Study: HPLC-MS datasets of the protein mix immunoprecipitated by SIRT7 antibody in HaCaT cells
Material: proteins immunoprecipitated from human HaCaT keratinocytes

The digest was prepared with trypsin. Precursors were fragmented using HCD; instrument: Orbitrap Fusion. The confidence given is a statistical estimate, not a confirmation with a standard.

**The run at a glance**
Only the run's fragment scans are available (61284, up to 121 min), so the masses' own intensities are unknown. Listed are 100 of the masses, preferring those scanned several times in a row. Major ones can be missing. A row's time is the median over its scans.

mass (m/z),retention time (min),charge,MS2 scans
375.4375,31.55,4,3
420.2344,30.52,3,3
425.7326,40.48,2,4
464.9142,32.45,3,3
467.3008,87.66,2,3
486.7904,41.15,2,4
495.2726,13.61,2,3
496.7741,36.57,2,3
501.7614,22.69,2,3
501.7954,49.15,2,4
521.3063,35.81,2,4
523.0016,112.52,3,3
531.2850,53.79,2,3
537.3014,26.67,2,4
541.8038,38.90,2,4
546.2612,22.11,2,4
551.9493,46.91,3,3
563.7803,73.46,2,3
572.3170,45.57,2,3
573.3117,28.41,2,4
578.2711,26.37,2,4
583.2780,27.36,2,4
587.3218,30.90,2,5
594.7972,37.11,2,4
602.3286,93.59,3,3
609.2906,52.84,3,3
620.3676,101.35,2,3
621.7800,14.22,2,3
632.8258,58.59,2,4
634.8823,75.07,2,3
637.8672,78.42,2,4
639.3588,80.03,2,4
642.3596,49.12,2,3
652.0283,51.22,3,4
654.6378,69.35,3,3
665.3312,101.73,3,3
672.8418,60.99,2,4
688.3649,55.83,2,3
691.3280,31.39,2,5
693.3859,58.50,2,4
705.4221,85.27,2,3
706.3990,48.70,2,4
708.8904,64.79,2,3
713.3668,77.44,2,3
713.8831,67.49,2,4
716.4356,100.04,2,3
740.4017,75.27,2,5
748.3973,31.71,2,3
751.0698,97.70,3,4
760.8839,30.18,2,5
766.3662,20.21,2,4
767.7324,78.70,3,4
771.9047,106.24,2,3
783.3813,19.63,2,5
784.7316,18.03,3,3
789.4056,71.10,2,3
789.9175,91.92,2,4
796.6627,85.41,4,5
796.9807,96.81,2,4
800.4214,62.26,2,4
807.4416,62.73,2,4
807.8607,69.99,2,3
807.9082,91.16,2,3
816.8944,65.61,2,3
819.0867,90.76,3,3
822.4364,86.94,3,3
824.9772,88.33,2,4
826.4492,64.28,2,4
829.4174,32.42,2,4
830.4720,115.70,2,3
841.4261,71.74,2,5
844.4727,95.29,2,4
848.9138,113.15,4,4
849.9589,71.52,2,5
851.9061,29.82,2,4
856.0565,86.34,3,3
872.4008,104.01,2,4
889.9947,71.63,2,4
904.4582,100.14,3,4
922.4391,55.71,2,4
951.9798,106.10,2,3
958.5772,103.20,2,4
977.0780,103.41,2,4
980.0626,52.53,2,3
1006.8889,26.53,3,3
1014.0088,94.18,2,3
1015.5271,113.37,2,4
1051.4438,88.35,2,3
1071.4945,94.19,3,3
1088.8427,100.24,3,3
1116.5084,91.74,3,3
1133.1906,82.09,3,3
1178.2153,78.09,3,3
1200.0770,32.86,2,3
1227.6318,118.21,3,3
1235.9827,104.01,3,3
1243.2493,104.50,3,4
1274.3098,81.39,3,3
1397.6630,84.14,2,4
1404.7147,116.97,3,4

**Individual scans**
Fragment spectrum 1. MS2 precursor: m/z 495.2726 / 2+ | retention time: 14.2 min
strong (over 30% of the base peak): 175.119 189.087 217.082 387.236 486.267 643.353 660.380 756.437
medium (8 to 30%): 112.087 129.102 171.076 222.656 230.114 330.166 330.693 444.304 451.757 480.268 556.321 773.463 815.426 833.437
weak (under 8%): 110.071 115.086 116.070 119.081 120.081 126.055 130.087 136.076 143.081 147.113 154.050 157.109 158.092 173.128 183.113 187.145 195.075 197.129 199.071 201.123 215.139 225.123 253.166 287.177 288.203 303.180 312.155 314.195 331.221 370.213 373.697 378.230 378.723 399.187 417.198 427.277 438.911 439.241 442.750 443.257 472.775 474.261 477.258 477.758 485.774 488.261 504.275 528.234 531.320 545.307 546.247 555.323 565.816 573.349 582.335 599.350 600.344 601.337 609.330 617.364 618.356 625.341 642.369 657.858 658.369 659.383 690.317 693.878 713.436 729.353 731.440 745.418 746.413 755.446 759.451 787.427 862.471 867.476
Candidate: SEISELRR (0.99)
Labelled peaks:
imm(R-NH3) 112.087
y1-H2O+ 157.109
y1-NH3+ 158.092
internal-IS-CO 173.128
y1+ 175.119
internal-IS-H2O 183.113
a2+ 189.087
b2-H2O+ 199.071
internal-IS 201.123
b2+ 217.082
y4++ 287.177
b3-H2O+ 312.155
y2-NH3+ 314.195
b3+ 330.166
y5++ 330.693
y2+ 331.221
y6-H2O++ 378.230
y6-NH3++ 378.723
y6++ 387.236
b4-H2O+ 399.187
b4+ 417.198
y3-NH3+ 427.277
y7-H2O++ 442.750
y3+ 444.304
y7++ 451.757
precursor-H2O++ 486.267
b5-H2O+ 528.234
y4-NH3+ 556.321
y4+ 573.349
y5-H2O+ 642.369
y5-NH3+ 643.353
y5+ 660.380
y6-H2O+ 755.446
y6-NH3+ 756.437
y6+ 773.463
a7+ 787.427
b7+ 815.426

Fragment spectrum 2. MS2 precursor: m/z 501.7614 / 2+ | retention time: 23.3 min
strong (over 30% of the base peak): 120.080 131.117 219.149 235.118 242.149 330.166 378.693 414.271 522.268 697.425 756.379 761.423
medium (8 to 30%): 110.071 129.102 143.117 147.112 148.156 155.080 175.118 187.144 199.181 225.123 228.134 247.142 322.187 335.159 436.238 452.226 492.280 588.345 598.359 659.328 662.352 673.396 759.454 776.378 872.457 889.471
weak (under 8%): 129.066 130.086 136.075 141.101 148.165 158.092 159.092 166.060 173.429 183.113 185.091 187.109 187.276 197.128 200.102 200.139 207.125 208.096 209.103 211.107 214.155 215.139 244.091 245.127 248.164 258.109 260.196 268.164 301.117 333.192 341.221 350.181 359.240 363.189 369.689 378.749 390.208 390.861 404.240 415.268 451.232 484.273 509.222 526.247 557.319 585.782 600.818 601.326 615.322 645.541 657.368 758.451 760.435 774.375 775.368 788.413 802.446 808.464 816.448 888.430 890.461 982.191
Candidate: VFPHAEFR (0.99)
Labelled peaks:
imm(H) 110.071
imm(F) 120.080
y1-NH3+ 158.092
y1+ 175.118
a2+ 219.149
b2+ 247.142
y2+ 322.187
y5++ 330.166
y6-H2O++ 369.689
y6++ 378.693
y3+ 451.232
y7++ 452.226
y4+ 522.268
y5+ 659.328
y6+ 756.379
Probable co-eluting peptide: LQVTM(+15.99)PGIK, charge 2, m/z 501.79; its peaks: y1+ 147.112, b2+ 242.149, y2+ 260.196, b3+ 341.221, y4+ 414.271, y6+ 662.352, y7+ 761.423

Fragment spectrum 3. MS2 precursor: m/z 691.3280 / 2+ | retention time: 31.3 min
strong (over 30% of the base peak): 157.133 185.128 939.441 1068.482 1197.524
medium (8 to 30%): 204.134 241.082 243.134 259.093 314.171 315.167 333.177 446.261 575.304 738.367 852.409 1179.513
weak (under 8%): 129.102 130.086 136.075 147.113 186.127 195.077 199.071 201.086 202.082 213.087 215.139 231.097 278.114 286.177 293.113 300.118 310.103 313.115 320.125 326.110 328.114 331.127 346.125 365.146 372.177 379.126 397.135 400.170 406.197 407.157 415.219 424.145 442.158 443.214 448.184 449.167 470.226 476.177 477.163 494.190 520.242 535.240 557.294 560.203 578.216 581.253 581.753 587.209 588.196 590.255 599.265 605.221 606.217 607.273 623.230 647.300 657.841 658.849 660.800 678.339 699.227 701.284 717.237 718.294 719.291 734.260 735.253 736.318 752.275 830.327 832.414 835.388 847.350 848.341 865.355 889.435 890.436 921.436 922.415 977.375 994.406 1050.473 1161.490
Candidate: ALEESNYELEGK (0.99)
Labelled peaks:
y1-H2O+ 129.102
y1-NH3+ 130.086
imm(Y) 136.075
y1+ 147.113
a2+ 157.133
b2+ 185.128
internal-SN 202.082
y2+ 204.134
internal-LE-CO 215.139
internal-EE-CO 231.097
internal-EE-H2O 241.082
internal-LE 243.134
internal-EE 259.093
internal-NY 278.114
a3+ 286.177
internal-YE 293.113
internal-ESN-H2O 313.115
b3+ 314.171
y3-H2O+ 315.167
internal-EES-H2O 328.114
internal-ESN 331.127
y3+ 333.177
internal-EES 346.125
internal-SNY 365.146
internal-LEE 372.177
internal-YEL 406.197
internal-NYE 407.157
a4+ 415.219
b4+ 443.214
y4+ 446.261
y8++ 470.226
internal-ESNY 494.190
internal-NYEL 520.242
internal-YELE 535.240
y5-H2O+ 557.294
y5+ 575.304
y10++ 599.265
y11-NH3++ 647.300
y6+ 738.367
y7-NH3+ 835.388
y7+ 852.409
y8-H2O+ 921.436
y8-NH3+ 922.415
y8+ 939.441
y9-H2O+ 1050.473
y9+ 1068.482
b10-NH3+ 1161.490
y10-H2O+ 1179.513
y10+ 1197.524

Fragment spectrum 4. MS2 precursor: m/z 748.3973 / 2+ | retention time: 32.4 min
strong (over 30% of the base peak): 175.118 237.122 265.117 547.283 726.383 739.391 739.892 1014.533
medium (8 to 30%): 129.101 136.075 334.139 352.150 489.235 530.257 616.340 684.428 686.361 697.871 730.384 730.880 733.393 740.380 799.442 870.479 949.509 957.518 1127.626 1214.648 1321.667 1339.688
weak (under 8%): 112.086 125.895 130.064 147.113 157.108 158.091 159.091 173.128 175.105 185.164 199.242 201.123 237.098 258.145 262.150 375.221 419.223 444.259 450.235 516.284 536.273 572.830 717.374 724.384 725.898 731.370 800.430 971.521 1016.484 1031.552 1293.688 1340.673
Candidate: TYSLGSALRPSTSR (0.99)
Labelled peaks:
imm(R-NH3) 112.086
imm(Y) 136.075
y1-H2O+ 157.108
y1-NH3+ 158.091
internal-SL-CO 173.128
y1+ 175.118
internal-SL 201.123
a2+ 237.122
internal-SLG 258.145
y2+ 262.150
b2+ 265.117
b3-H2O+ 334.139
b3+ 352.150
y8++ 444.259
y4+ 450.235
y10++ 516.284
y5-NH3+ 530.257
y5+ 547.283
y11++ 572.830
y12++ 616.340
y6-NH3+ 686.361
y13++ 697.871
precursor-H2O++ 739.391
precursor-NH3++ 739.892
y7-NH3+ 799.442
y8-NH3+ 870.479
b9+ 949.509
y9-NH3+ 957.518
y10-NH3+ 1014.533
y10+ 1031.552
y11-NH3+ 1127.626
y12-NH3+ 1214.648
b13+ 1321.667

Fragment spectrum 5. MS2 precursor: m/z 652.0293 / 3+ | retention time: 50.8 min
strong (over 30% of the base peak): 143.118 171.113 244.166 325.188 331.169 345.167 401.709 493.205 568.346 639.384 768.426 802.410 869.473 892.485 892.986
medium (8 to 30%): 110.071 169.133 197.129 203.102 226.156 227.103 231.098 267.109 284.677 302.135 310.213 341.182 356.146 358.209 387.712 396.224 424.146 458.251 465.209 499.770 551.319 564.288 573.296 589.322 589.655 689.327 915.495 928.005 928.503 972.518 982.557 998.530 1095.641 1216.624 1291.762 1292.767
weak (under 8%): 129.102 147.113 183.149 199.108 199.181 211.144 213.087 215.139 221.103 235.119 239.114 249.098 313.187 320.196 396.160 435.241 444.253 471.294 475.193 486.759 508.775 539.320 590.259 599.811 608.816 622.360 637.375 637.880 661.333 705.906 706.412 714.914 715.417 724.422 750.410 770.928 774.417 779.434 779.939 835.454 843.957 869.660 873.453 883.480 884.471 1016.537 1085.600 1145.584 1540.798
Candidate: VAPEEHPVLLTEAPLNPK (0.99)
Labelled peaks:
imm(H) 110.071
y1-H2O+ 129.102
a2+ 143.118
y1+ 147.113
internal-PV-CO 169.133
b2+ 171.113
internal-PL-CO 183.149
internal-PV 197.129
internal-PE-CO 199.108
internal-TE-CO 203.102
internal-PL 211.144
internal-TE-H2O 213.087
internal-LT 215.139
y2-H2O+ 226.156
internal-PE 227.103
internal-TE 231.098
internal-HP 235.119
internal-EH-CO 239.114
y2+ 244.166
internal-EH-H2O 249.098
internal-EH 267.109
y5++ 284.677
internal-TEA 302.135
internal-PVL 310.213
y6++ 320.196
internal-PLN 325.188
y3-NH3+ 341.182
internal-PEE 356.146
y3+ 358.209
internal-APLN 396.224
y8++ 435.241
y4+ 471.294
b9++ 486.759
internal-PEEH 493.205
y10-H2O++ 539.320
y5-NH3+ 551.319
y5+ 568.346
internal-PEEHP 590.259
y6-NH3+ 622.360
y12-H2O++ 637.375
y12-H2O++ M+1 637.880
y6+ 639.384
internal-PEEHPV 689.327
y13-H2O++ 705.906
y13-H2O++ M+1 706.412
y13++ 714.914
y13++ M+1 715.417
y7-H2O+ 750.410
y7+ 768.426
y14-NH3++ 770.928
y14++ 779.434
y14++ M+1 779.939
y15++ 843.957
y8+ 869.473
y16-H2O++ 883.480
y16++ 892.485
y16++ M+1 892.986
y17++ 928.005
y17++ M+1 928.503
b9+ 972.518
y9+ 982.557
b10+ 1085.600
y10+ 1095.641
y12+ 1291.762
y12+ M+1 1292.767

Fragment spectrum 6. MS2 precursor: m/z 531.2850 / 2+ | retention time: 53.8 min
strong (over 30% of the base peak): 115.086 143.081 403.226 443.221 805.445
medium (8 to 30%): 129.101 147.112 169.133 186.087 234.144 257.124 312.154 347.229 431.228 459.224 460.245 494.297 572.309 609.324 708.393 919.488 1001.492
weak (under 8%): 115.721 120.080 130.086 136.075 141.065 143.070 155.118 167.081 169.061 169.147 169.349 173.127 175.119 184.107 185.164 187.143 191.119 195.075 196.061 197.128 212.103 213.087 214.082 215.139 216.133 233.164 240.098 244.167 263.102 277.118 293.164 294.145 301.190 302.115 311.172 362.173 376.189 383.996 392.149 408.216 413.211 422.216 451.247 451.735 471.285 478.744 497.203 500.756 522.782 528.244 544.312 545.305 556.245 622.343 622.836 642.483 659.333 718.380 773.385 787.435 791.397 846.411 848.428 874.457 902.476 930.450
Candidate: AANPVDFLSK (0.99)
Labelled peaks:
a2+ 115.086
imm(F) 120.080
y1-H2O+ 129.101
y1-NH3+ 130.086
b2+ 143.081
y1+ 147.112
internal-PV-CO 169.133
internal-NP-CO 184.107
internal-AN 186.087
internal-PV 197.128
internal-NP 212.103
y2-H2O+ 216.133
y2+ 234.144
b3-NH3+ 240.098
b3+ 257.124
internal-DF 263.102
internal-NPV 311.172
internal-PVD 312.154
y3+ 347.229
internal-VDF 362.173
internal-DFL 376.189
y7++ 403.226
y8-NH3++ 451.735
internal-PVDF 459.224
y8++ 460.245
y4+ 494.297
internal-PVDFL 572.309
y5+ 609.324
y6+ 708.393
y7-H2O+ 787.435
y7+ 805.445
y8+ 919.488

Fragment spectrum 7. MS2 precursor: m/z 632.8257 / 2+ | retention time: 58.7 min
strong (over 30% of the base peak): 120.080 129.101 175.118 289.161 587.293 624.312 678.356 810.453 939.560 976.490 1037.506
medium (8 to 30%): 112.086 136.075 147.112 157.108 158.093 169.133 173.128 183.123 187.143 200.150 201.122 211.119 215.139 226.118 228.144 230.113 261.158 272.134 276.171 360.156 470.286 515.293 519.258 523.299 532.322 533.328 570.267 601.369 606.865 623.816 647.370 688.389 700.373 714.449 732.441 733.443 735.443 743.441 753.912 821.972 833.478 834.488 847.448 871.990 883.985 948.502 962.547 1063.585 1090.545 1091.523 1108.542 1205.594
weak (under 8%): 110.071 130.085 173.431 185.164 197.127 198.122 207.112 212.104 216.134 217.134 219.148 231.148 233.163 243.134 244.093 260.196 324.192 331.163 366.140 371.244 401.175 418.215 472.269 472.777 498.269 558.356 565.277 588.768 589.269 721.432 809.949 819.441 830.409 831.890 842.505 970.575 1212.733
Candidate: RAPFDLFENR (0.99)
Labelled peaks:
imm(R-NH3) 112.086
imm(F) 120.080
y1-H2O+ 157.108
y1-NH3+ 158.093
y1+ 175.118
a2+ 200.150
b2-NH3+ 211.119
b2+ 228.144
internal-LF-CO 233.163
internal-EN 244.093
internal-LF 261.158
y2-NH3+ 272.134
y2+ 289.161
y5-NH3++ 331.163
internal-PFD 360.156
y3-NH3+ 401.175
b4+ 472.269
y8++ 519.258
y4+ 565.277
b5-NH3+ 570.267
b5+ 587.293
precursor-H2O++ 623.816
precursor-NH3++ 624.312
y5+ 678.356
b6+ 700.373
b7-NH3+ 830.409
b7+ 847.448
b8+ 976.490
y8+ 1037.506
b9+ 1090.545
y9-NH3+ 1091.523
y9+ 1108.542

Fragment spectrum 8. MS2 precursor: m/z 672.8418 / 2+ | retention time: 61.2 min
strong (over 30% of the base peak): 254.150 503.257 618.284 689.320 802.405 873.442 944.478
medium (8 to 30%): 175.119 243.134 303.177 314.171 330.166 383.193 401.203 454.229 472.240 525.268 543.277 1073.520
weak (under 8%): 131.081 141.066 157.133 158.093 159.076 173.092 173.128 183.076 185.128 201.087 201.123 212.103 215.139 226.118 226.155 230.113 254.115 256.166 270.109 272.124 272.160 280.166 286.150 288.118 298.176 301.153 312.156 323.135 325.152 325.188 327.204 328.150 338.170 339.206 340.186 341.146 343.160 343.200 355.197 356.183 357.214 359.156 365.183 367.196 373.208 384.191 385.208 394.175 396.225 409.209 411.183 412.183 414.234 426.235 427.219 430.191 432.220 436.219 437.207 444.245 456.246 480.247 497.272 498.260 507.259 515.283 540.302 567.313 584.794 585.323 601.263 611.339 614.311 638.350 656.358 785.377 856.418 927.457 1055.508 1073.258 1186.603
Candidate: ASLEAAIADAEQR (0.99)
Labelled peaks:
a2+ 131.081
b2-H2O+ 141.066
internal-AI-CO 157.133
y1-NH3+ 158.093
b2+ 159.076
internal-EA-CO 173.092
internal-SL-CO 173.128
y1+ 175.119
internal-EA-H2O 183.076
internal-AI 185.128
internal-EA 201.087
internal-SL 201.123
internal-LE-CO 215.139
internal-LE 243.134
internal-EAA-H2O 254.115
b3-H2O+ 254.150
internal-AAI 256.166
internal-EAA 272.124
b3+ 272.160
y2-NH3+ 286.150
y2+ 303.177
internal-SLE-H2O 312.156
internal-LEA 314.171
internal-AAIA 327.204
internal-SLE 330.166
a4+ 373.208
b4-H2O+ 383.193
internal-LEAA 385.208
b4+ 401.203
y3+ 432.220
a5+ 444.245
b5-H2O+ 454.229
b5+ 472.240
y4+ 503.257
a6+ 515.283
b6-H2O+ 525.268
b6+ 543.277
y5-NH3+ 601.263
y5+ 618.284
b7-H2O+ 638.350
b7+ 656.358
y6+ 689.320
y7-NH3+ 785.377
y7+ 802.405
y8-NH3+ 856.418
y8+ 873.442
y9-NH3+ 927.457
y9+ 944.478
y10-H2O+ 1055.508
y10+ 1073.520
y11+ 1186.603

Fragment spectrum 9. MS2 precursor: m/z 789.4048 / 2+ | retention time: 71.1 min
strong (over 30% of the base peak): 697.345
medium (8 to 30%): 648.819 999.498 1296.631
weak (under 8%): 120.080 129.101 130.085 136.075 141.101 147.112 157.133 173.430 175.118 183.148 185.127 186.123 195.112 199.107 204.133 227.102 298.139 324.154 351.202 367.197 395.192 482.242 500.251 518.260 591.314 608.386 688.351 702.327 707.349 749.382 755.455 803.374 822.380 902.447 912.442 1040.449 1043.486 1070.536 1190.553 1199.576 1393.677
Candidate: IAPPEAPVTGYMFGK (0.99)
Labelled peaks:
imm(F) 120.080
y1-H2O+ 129.101
y1-NH3+ 130.085
imm(Y) 136.075
y1+ 147.112
a2+ 157.133
b2+ 185.127
y2-H2O+ 186.123
internal-PP 195.112
internal-PE-CO 199.107
y2+ 204.133
internal-PE 227.102
internal-PEA 298.139
internal-PPE 324.154
y3+ 351.202
internal-APPE 395.192
y4+ 482.242
y9++ 500.251
internal-PVTGY 518.260
internal-PPEAPV 591.314
y12++ 648.819
y13++ 697.345
y6+ 702.327
y7+ 803.374
y8+ 902.447
y9+ 999.498
y10+ 1070.536
y11+ 1199.576
y12+ 1296.631
y13+ 1393.677

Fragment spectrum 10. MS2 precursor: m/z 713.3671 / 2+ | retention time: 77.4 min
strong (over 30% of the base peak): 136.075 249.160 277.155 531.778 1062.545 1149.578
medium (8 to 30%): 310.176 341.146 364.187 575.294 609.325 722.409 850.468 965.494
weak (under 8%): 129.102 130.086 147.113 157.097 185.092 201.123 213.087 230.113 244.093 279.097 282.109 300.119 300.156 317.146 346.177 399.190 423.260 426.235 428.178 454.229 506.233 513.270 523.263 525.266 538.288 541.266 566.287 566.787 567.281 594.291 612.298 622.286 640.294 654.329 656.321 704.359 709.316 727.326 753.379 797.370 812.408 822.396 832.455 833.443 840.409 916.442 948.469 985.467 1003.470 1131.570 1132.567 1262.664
Candidate: YISPDQLADLYK (0.99)
Labelled peaks:
y1-H2O+ 129.102
y1-NH3+ 130.086
imm(Y) 136.075
y1+ 147.113
internal-SP-CO 157.097
internal-SP 185.092
internal-IS 201.123
internal-PD 213.087
internal-DQ 244.093
a2+ 249.160
b2+ 277.155
internal-SPD-H2O 282.109
internal-SPD 300.119
internal-LAD 300.156
y2+ 310.176
internal-PDQ 341.146
b3-H2O+ 346.177
b3+ 364.187
y3+ 423.260
internal-SPDQ 428.178
internal-PDQL 454.229
y9-NH3++ 523.263
internal-PDQLA 525.266
y9++ 531.778
y4+ 538.288
y10-H2O++ 566.287
y10-H2O++ M+1 566.787
y10++ 575.294
y5+ 609.325
internal-PDQLAD 640.294
precursor-H2O++ 704.359
y6+ 722.409
y7-H2O+ 832.455
y7-NH3+ 833.443
y7+ 850.468
y8-NH3+ 948.469
y8+ 965.494
b9-H2O+ 985.467
b9+ 1003.470
y9+ 1062.545
y10-H2O+ 1131.570
y10-H2O+ M+1 1132.567
y10+ 1149.578
y11+ 1262.664

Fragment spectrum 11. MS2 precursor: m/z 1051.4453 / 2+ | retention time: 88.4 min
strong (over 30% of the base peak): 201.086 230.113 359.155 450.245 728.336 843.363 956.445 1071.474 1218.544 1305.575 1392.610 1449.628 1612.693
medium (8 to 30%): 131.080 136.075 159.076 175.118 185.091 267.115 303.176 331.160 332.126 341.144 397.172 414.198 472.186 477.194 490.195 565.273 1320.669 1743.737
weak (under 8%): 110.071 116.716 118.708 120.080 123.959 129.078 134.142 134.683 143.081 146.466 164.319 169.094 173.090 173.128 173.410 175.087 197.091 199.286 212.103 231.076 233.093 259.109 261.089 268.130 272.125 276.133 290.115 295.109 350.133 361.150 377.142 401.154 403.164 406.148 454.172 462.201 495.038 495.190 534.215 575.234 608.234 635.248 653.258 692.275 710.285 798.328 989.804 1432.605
Candidate: SAAEMYGSSFDLDYDFQR (0.99)
Labelled peaks:
imm(F) 120.080
a2+ 131.080
imm(Y) 136.075
internal-AA 143.081
b2+ 159.076
internal-AE-CO 173.090
y1+ 175.118
internal-AE 201.086
b3-H2O+ 212.103
b3+ 230.113
internal-EM-CO 233.093
internal-EM 261.089
internal-MY-CO 267.115
internal-AAE 272.125
internal-FQ 276.133
internal-MY 295.109
y2+ 303.176
a4+ 331.160
internal-AEM 332.126
b4-H2O+ 341.144
internal-SFD 350.133
b4+ 359.155
internal-AAEM 403.164
y3+ 450.245
a5+ 462.201
b5-H2O+ 472.186
b5+ 490.195
internal-AEMY 495.190
y4+ 565.273
b6-H2O+ 635.248
b6+ 653.258
b7-H2O+ 692.275
b7+ 710.285
y5+ 728.336
y13-NH3++ 798.328
y6+ 843.363
y7+ 956.445
y8+ 1071.474
y9+ 1218.544
y10+ 1305.575
y11+ 1392.610
y12-NH3+ 1432.605
y12+ 1449.628
y13+ 1612.693
y14+ 1743.737

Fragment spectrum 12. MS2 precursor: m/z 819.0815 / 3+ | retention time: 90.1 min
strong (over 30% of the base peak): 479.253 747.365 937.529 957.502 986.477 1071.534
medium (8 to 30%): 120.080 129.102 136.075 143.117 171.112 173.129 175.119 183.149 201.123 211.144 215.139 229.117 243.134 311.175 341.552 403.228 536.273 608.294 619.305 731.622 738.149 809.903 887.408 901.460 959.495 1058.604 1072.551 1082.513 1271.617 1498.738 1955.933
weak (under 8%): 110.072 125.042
Candidate: KANDITDEVLDGLNPIQTDVER (0.90)
Labelled peaks:
internal-GL-CO 143.117
internal-GL 171.112
y1+ 175.119
internal-PI-CO 183.149
internal-DI-CO 201.123
internal-PI 211.144
internal-IT 215.139
internal-DI 229.117
y3+ 403.228
y8++ 479.253
y9++ 536.273
y5+ 619.305
y6+ 747.365
b8+ 887.408
y8+ 957.502
b9+ 986.477
y9+ 1071.534
b12+ 1271.617
b14+ 1498.738

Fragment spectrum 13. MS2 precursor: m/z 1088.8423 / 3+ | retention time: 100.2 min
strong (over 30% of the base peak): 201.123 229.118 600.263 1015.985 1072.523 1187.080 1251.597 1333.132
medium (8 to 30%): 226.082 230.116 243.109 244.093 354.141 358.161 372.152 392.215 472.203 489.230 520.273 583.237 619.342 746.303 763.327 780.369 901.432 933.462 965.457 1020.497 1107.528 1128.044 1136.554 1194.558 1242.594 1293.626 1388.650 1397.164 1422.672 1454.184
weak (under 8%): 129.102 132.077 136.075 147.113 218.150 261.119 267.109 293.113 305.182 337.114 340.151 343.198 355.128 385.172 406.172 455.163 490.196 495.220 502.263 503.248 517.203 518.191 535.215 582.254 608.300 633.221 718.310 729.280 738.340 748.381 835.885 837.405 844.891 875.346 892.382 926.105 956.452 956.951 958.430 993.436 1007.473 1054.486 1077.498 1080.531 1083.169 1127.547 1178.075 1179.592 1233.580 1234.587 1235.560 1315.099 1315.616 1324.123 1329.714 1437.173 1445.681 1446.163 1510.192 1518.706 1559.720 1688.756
Candidate: DIENQYETQITQIEHEVSSSGQEVQSSAK (0.99)
Labelled peaks:
y1-H2O+ 129.102
imm(Y) 136.075
y1+ 147.113
a2+ 201.123
y2+ 218.150
internal-EN-H2O 226.082
b2+ 229.118
internal-TQ 230.116
internal-NQ 243.109
internal-EN 244.093
internal-EH 267.109
internal-YE 293.113
y3+ 305.182
b3-H2O+ 340.151
internal-TQI 343.198
internal-ENQ-H2O 354.141
b3+ 358.161
internal-ENQ 372.152
y4+ 392.215
internal-NQY 406.172
b4+ 472.203
internal-EHEV 495.220
y5-H2O+ 502.263
y5-NH3+ 503.248
y5+ 520.273
internal-ENQY 535.215
b5-H2O+ 582.254
b5-NH3+ 583.237
b5+ 600.263
y6+ 619.342
b6-NH3+ 746.303
y7+ 748.381
b6+ 763.327
y15++ 780.369
y16-H2O++ 835.885
y16++ 844.891
b7-NH3+ 875.346
y17++ 901.432
y9+ 933.462
y18-H2O++ 956.452
y18-NH3++ 956.951
y18++ 965.457
y19-NH3++ 1007.473
y19++ 1015.985
y10+ 1020.497
y20++ 1072.523
precursor-NH3+++ 1083.169
y11+ 1107.528
y21-H2O++ 1127.547
y21-NH3++ 1128.044
y21++ 1136.554
y22-H2O++ 1178.075
y22++ 1187.080
y12+ 1194.558
y23-H2O++ 1242.594
y23++ 1251.597
y13+ 1293.626
y24-H2O++ 1324.123
y24++ 1333.132
y25-NH3++ 1388.650
y25++ 1397.164
y14+ 1422.672
y26++ 1454.184
y27-NH3++ 1510.192
y27++ 1518.706
y15+ 1559.720

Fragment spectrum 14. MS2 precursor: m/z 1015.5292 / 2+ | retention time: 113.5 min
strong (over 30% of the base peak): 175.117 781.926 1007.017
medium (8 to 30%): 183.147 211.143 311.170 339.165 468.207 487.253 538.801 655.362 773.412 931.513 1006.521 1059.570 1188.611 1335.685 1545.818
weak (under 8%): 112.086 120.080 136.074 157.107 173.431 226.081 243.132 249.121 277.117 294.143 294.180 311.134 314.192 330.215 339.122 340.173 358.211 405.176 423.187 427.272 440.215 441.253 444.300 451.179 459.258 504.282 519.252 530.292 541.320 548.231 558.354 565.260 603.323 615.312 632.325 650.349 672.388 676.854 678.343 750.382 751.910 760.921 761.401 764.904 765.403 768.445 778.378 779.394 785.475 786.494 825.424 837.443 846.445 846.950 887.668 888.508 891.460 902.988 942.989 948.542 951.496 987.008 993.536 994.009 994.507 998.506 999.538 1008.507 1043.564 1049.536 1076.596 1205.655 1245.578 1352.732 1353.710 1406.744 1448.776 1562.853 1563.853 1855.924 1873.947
Candidate: (-17.03)-QNLEPLFEQYINNLRR (0.99)
Labelled peaks:
imm(R-NH3) 112.086
imm(F) 120.080
imm(Y) 136.074
y1-H2O+ 157.107
y1+ 175.117
internal-PL-CO 183.147
internal-PL 211.143
b2+ 226.081
internal-LE 243.132
internal-FE-CO 249.121
internal-FE 277.117
a3+ 311.170
y2-NH3+ 314.192
b3+ 339.165
internal-PLF 358.211
internal-FEQ 405.176
y3-NH3+ 427.272
a4+ 440.215
y3+ 444.300
b4-NH3+ 451.179
b4+ 468.207
internal-EPLF 487.253
internal-QYIN 519.252
y8-NH3++ 530.292
y8++ 538.801
y4-NH3+ 541.320
b5-NH3+ 548.231
y4+ 558.354
b5+ 565.260
y9++ 603.323
internal-PLFEQ 615.312
a6+ 650.349
y5-NH3+ 655.362
y5+ 672.388
y10++ 676.854
b6+ 678.343
y6-NH3+ 768.445
y12-NH3++ 773.412
internal-PLFEQY 778.378
y12++ 781.926
y6+ 785.475
b7+ 825.424
y13-H2O++ 837.443
y13++ 846.445
y13++ M+1 846.950
y14++ 902.988
y7-NH3+ 931.513
y7+ 948.542
y15-NH3++ 951.496
precursor-H2O++ 1006.521
precursor-NH3++ 1007.017
y8-NH3+ 1059.570
y8+ 1076.596
y9-NH3+ 1188.611
y9+ 1205.655
b10+ 1245.578
y10-NH3+ 1335.685
y11-NH3+ 1448.776
y12-NH3+ 1545.818
y12+ 1562.853
y12+ M+1 1563.853
b15+ 1855.924

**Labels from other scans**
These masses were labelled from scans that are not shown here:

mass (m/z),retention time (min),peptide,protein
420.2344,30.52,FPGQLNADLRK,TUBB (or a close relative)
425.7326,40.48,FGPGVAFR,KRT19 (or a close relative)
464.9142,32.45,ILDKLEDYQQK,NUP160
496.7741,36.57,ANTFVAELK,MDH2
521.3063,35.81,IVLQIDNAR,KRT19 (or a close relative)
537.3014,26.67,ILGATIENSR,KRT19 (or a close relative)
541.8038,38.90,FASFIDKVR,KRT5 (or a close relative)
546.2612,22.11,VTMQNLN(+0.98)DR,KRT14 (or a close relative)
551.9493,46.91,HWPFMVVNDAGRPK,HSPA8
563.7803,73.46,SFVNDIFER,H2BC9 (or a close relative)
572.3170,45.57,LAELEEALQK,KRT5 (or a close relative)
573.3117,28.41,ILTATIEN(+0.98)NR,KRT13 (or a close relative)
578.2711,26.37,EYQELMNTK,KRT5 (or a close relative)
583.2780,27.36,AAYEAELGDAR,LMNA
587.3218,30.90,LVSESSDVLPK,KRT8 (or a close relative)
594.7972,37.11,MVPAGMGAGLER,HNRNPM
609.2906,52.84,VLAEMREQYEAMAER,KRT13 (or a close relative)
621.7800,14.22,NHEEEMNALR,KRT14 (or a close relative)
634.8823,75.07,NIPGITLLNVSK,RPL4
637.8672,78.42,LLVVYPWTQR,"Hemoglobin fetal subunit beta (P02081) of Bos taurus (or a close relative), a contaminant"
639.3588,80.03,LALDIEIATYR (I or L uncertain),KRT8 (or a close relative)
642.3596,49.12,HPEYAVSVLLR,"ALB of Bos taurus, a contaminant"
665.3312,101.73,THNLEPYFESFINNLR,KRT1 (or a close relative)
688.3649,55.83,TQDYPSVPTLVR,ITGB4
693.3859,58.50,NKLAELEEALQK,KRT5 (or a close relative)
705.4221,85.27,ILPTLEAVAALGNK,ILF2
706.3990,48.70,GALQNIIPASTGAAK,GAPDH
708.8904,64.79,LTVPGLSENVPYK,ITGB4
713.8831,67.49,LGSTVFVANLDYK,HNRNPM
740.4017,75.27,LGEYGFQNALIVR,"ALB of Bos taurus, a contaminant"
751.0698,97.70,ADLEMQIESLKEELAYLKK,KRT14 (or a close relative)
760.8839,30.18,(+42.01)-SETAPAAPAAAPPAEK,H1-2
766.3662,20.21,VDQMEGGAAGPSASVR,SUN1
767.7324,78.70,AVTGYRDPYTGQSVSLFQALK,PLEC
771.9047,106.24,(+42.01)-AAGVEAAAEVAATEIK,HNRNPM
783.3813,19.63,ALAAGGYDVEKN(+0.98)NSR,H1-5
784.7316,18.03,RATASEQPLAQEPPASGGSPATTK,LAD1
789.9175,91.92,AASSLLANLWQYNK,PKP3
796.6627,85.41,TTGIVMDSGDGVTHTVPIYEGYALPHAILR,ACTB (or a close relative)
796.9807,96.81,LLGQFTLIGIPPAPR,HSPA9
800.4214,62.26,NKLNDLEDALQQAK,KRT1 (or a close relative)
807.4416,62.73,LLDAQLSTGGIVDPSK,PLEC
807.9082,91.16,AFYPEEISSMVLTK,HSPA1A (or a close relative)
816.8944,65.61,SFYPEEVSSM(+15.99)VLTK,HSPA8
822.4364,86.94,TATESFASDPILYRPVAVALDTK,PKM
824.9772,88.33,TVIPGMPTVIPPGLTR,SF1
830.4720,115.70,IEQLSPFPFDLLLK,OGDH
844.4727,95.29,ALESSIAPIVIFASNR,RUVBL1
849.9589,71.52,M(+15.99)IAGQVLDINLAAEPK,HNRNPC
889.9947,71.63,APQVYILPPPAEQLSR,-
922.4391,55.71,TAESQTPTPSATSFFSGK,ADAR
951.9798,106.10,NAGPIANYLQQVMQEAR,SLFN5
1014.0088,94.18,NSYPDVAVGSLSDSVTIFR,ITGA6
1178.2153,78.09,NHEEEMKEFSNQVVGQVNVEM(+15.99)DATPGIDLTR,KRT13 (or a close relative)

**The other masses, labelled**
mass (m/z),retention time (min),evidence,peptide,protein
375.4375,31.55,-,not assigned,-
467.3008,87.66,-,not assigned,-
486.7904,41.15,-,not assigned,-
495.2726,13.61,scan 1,SEISELRR,KRT14 (or a close relative)
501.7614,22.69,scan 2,VFPHAEFR,ATAD2
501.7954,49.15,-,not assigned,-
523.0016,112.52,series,"likely a PEG-type polymer or detergent, in a series 44.026 Da apart in neutral mass",-
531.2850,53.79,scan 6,AANPVDFLSK,FTSJ3
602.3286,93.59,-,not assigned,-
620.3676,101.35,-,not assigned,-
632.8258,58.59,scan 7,RAPFDLFENR,HSP90AA1
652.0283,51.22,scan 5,VAPEEHPVLLTEAPLNPK,ACTB (or a close relative)
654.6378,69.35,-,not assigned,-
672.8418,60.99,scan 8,ASLEAAIADAEQR,KRT8 (or a close relative)
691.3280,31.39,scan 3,ALEESNYELEGK,KRT10 (or a close relative)
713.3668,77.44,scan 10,YISPDQLADLYK,ENO1
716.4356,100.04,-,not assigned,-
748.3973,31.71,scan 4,TYSLGSALRPSTSR,VIM
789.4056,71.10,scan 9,IAPPEAPVTGYMFGK,PARP1
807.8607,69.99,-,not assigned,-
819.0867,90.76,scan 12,KANDITDEVLDGLNPIQTDVER,LAMA3
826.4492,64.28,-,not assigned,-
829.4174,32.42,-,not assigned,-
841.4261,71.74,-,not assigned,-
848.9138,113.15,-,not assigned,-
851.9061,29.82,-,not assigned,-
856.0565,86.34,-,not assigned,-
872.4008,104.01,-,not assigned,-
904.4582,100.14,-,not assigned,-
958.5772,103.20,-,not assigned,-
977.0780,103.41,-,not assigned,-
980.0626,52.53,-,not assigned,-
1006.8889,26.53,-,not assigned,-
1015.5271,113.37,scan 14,(-17.03)-QNLEPLFEQYINNLRR,KRT5 (or a close relative)
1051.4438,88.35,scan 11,SAAEMYGSSFDLDYDFQR,a variant or close relative of HNRNPC
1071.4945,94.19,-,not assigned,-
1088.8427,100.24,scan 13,DIENQYETQITQIEHEVSSSGQEVQSSAK,KRT9 (or a close relative)
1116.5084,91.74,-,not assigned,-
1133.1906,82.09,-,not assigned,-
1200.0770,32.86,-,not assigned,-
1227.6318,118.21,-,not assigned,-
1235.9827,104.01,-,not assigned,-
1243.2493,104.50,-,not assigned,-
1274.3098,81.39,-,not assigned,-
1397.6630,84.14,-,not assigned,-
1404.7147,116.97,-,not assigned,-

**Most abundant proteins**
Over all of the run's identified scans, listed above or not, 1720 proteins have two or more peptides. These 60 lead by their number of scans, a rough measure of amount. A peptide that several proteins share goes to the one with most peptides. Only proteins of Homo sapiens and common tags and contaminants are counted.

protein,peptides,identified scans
"Plectin (PLEC, Q15149)",275,393
"Keratin, type I cytoskeletal 14 (KRT14, P02533)",71,345
"Keratin, type II cytoskeletal 5 (KRT5, P13647)",77,306
"Neuroblast differentiation-associated protein AHNAK (AHNAK, Q09666)",234,299
"Desmoplakin (DSP, P15924)",159,209
"Keratin, type II cytoskeletal 8 (KRT8, P05787)",53,207
"Keratin, type I cytoskeletal 19 (KRT19, P08727)",46,186
"Myosin-9 (MYH9, P35579)",115,168
"Keratin, type I cytoskeletal 18 (KRT18, P05783)",43,161
"Prelamin-A/C (LMNA, P02545)",76,159
"Actin, cytoplasmic 1 (ACTB, P60709)",44,151
"Keratin, type II cytoskeletal 6A (KRT6A, P02538)",37,142
"Proliferation marker protein Ki-67 (MKI67, P46013)",121,139
"Keratin, type II cytoskeletal 1 (KRT1, P04264)",46,123
"Heterogeneous nuclear ribonucleoprotein M (HNRNPM, P52272)",40,123
"Keratin, type II cytoskeletal 7 (KRT7, P08729)",47,112
"DNA-dependent protein kinase catalytic subunit (PRKDC, P78527)",96,104
"Nuclear mitotic apparatus protein 1 (NUMA1, Q14980)",87,102
"Keratin, type I cytoskeletal 17 (KRT17, Q04695)",27,102
"Filamin-B (FLNB, O75369)",80,100
"Heterogeneous nuclear ribonucleoproteins A2/B1 (HNRNPA2B1, P22626)",36,99
"Histone H2B type 1-H (H2BC9, Q93079) (or a close relative)",17,93
"Nucleoprotein TPR (TPR, P12270)",81,92
"Histone H4 (H4C1, P62805)",20,86
"Keratin, type I cytoskeletal 15 (KRT15, P19012)",30,85
"Glyceraldehyde-3-phosphate dehydrogenase (GAPDH, P04406)",30,84
"Heat shock cognate 71 kDa protein (HSPA8, P11142)",33,83
"Albumin (ALB, P02769, Bos taurus), a common contaminant",38,82
"Vimentin (VIM, P08670)",50,80
"Filamin-A (FLNA, P21333)",65,79
"Keratin, type I cytoskeletal 9 (KRT9, P35527)",33,78
"DNA topoisomerase 2-alpha (TOP2A, P11388)",59,77
"Spectrin alpha chain, non-erythrocytic 1 (SPTAN1, Q13813)",66,73
"Keratin, type I cytoskeletal 10 (KRT10, P13645)",33,73
"Keratin, type I cytoskeletal 13 (KRT13, P13646)",22,72
"Plakophilin-3 (PKP3, Q9Y446)",43,69
"Tubulin beta chain (TUBB, P07437)",24,67
"Pre-mRNA-processing-splicing factor 8 (PRPF8, Q6P2Q9)",62,66
"Periplakin (PPL, O60437)",58,64
"Heat shock protein HSP 90-beta (HSP90AB1, P08238)",35,63
"Pyruvate kinase PKM (PKM, P14618)",29,62
"Endoplasmic reticulum chaperone BiP (HSPA5, P11021)",39,59
"Heterogeneous nuclear ribonucleoproteins C1/C2 (HNRNPC, P07910)",22,59
"Lamin-B2 (LMNB2, Q03252)",46,58
"Keratin, type II cytoskeletal 2 epidermal (KRT2, P35908)",37,58
"Integrin beta-4 (ITGB4, P16144)",40,57
"ATP-dependent RNA helicase A (DHX9, Q08211)",39,57
"Interleukin enhancer-binding factor 3 (ILF3, Q12906)",39,57
"Tripartite motif-containing protein 29 (TRIM29, Q14134)",38,57
"Junction plakoglobin (JUP, P14923)",36,55
"Histone H2A type 1-B/E (H2AC4, P04908) (or a close relative)",7,55
"Annexin A2 (ANXA2, P07355)",28,54
"U5 small nuclear ribonucleoprotein 200 kDa helicase (SNRNP200, O75643)",49,53
"Matrin-3 (MATR3, P43243)",39,53
"Lamin-B1 (LMNB1, P20700)",38,52
"Splicing factor, proline- and glutamine-rich (SFPQ, P23246)",32,52
"Protein FAM83H (FAM83H, Q6ZRV2)",39,50
"Splicing factor 3B subunit 1 (SF3B1, O75533)",40,49
"E3 SUMO-protein ligase RanBP2 (RANBP2, P49792)",44,48
"Heterogeneous nuclear ribonucleoprotein U (HNRNPU, Q00839)",30,48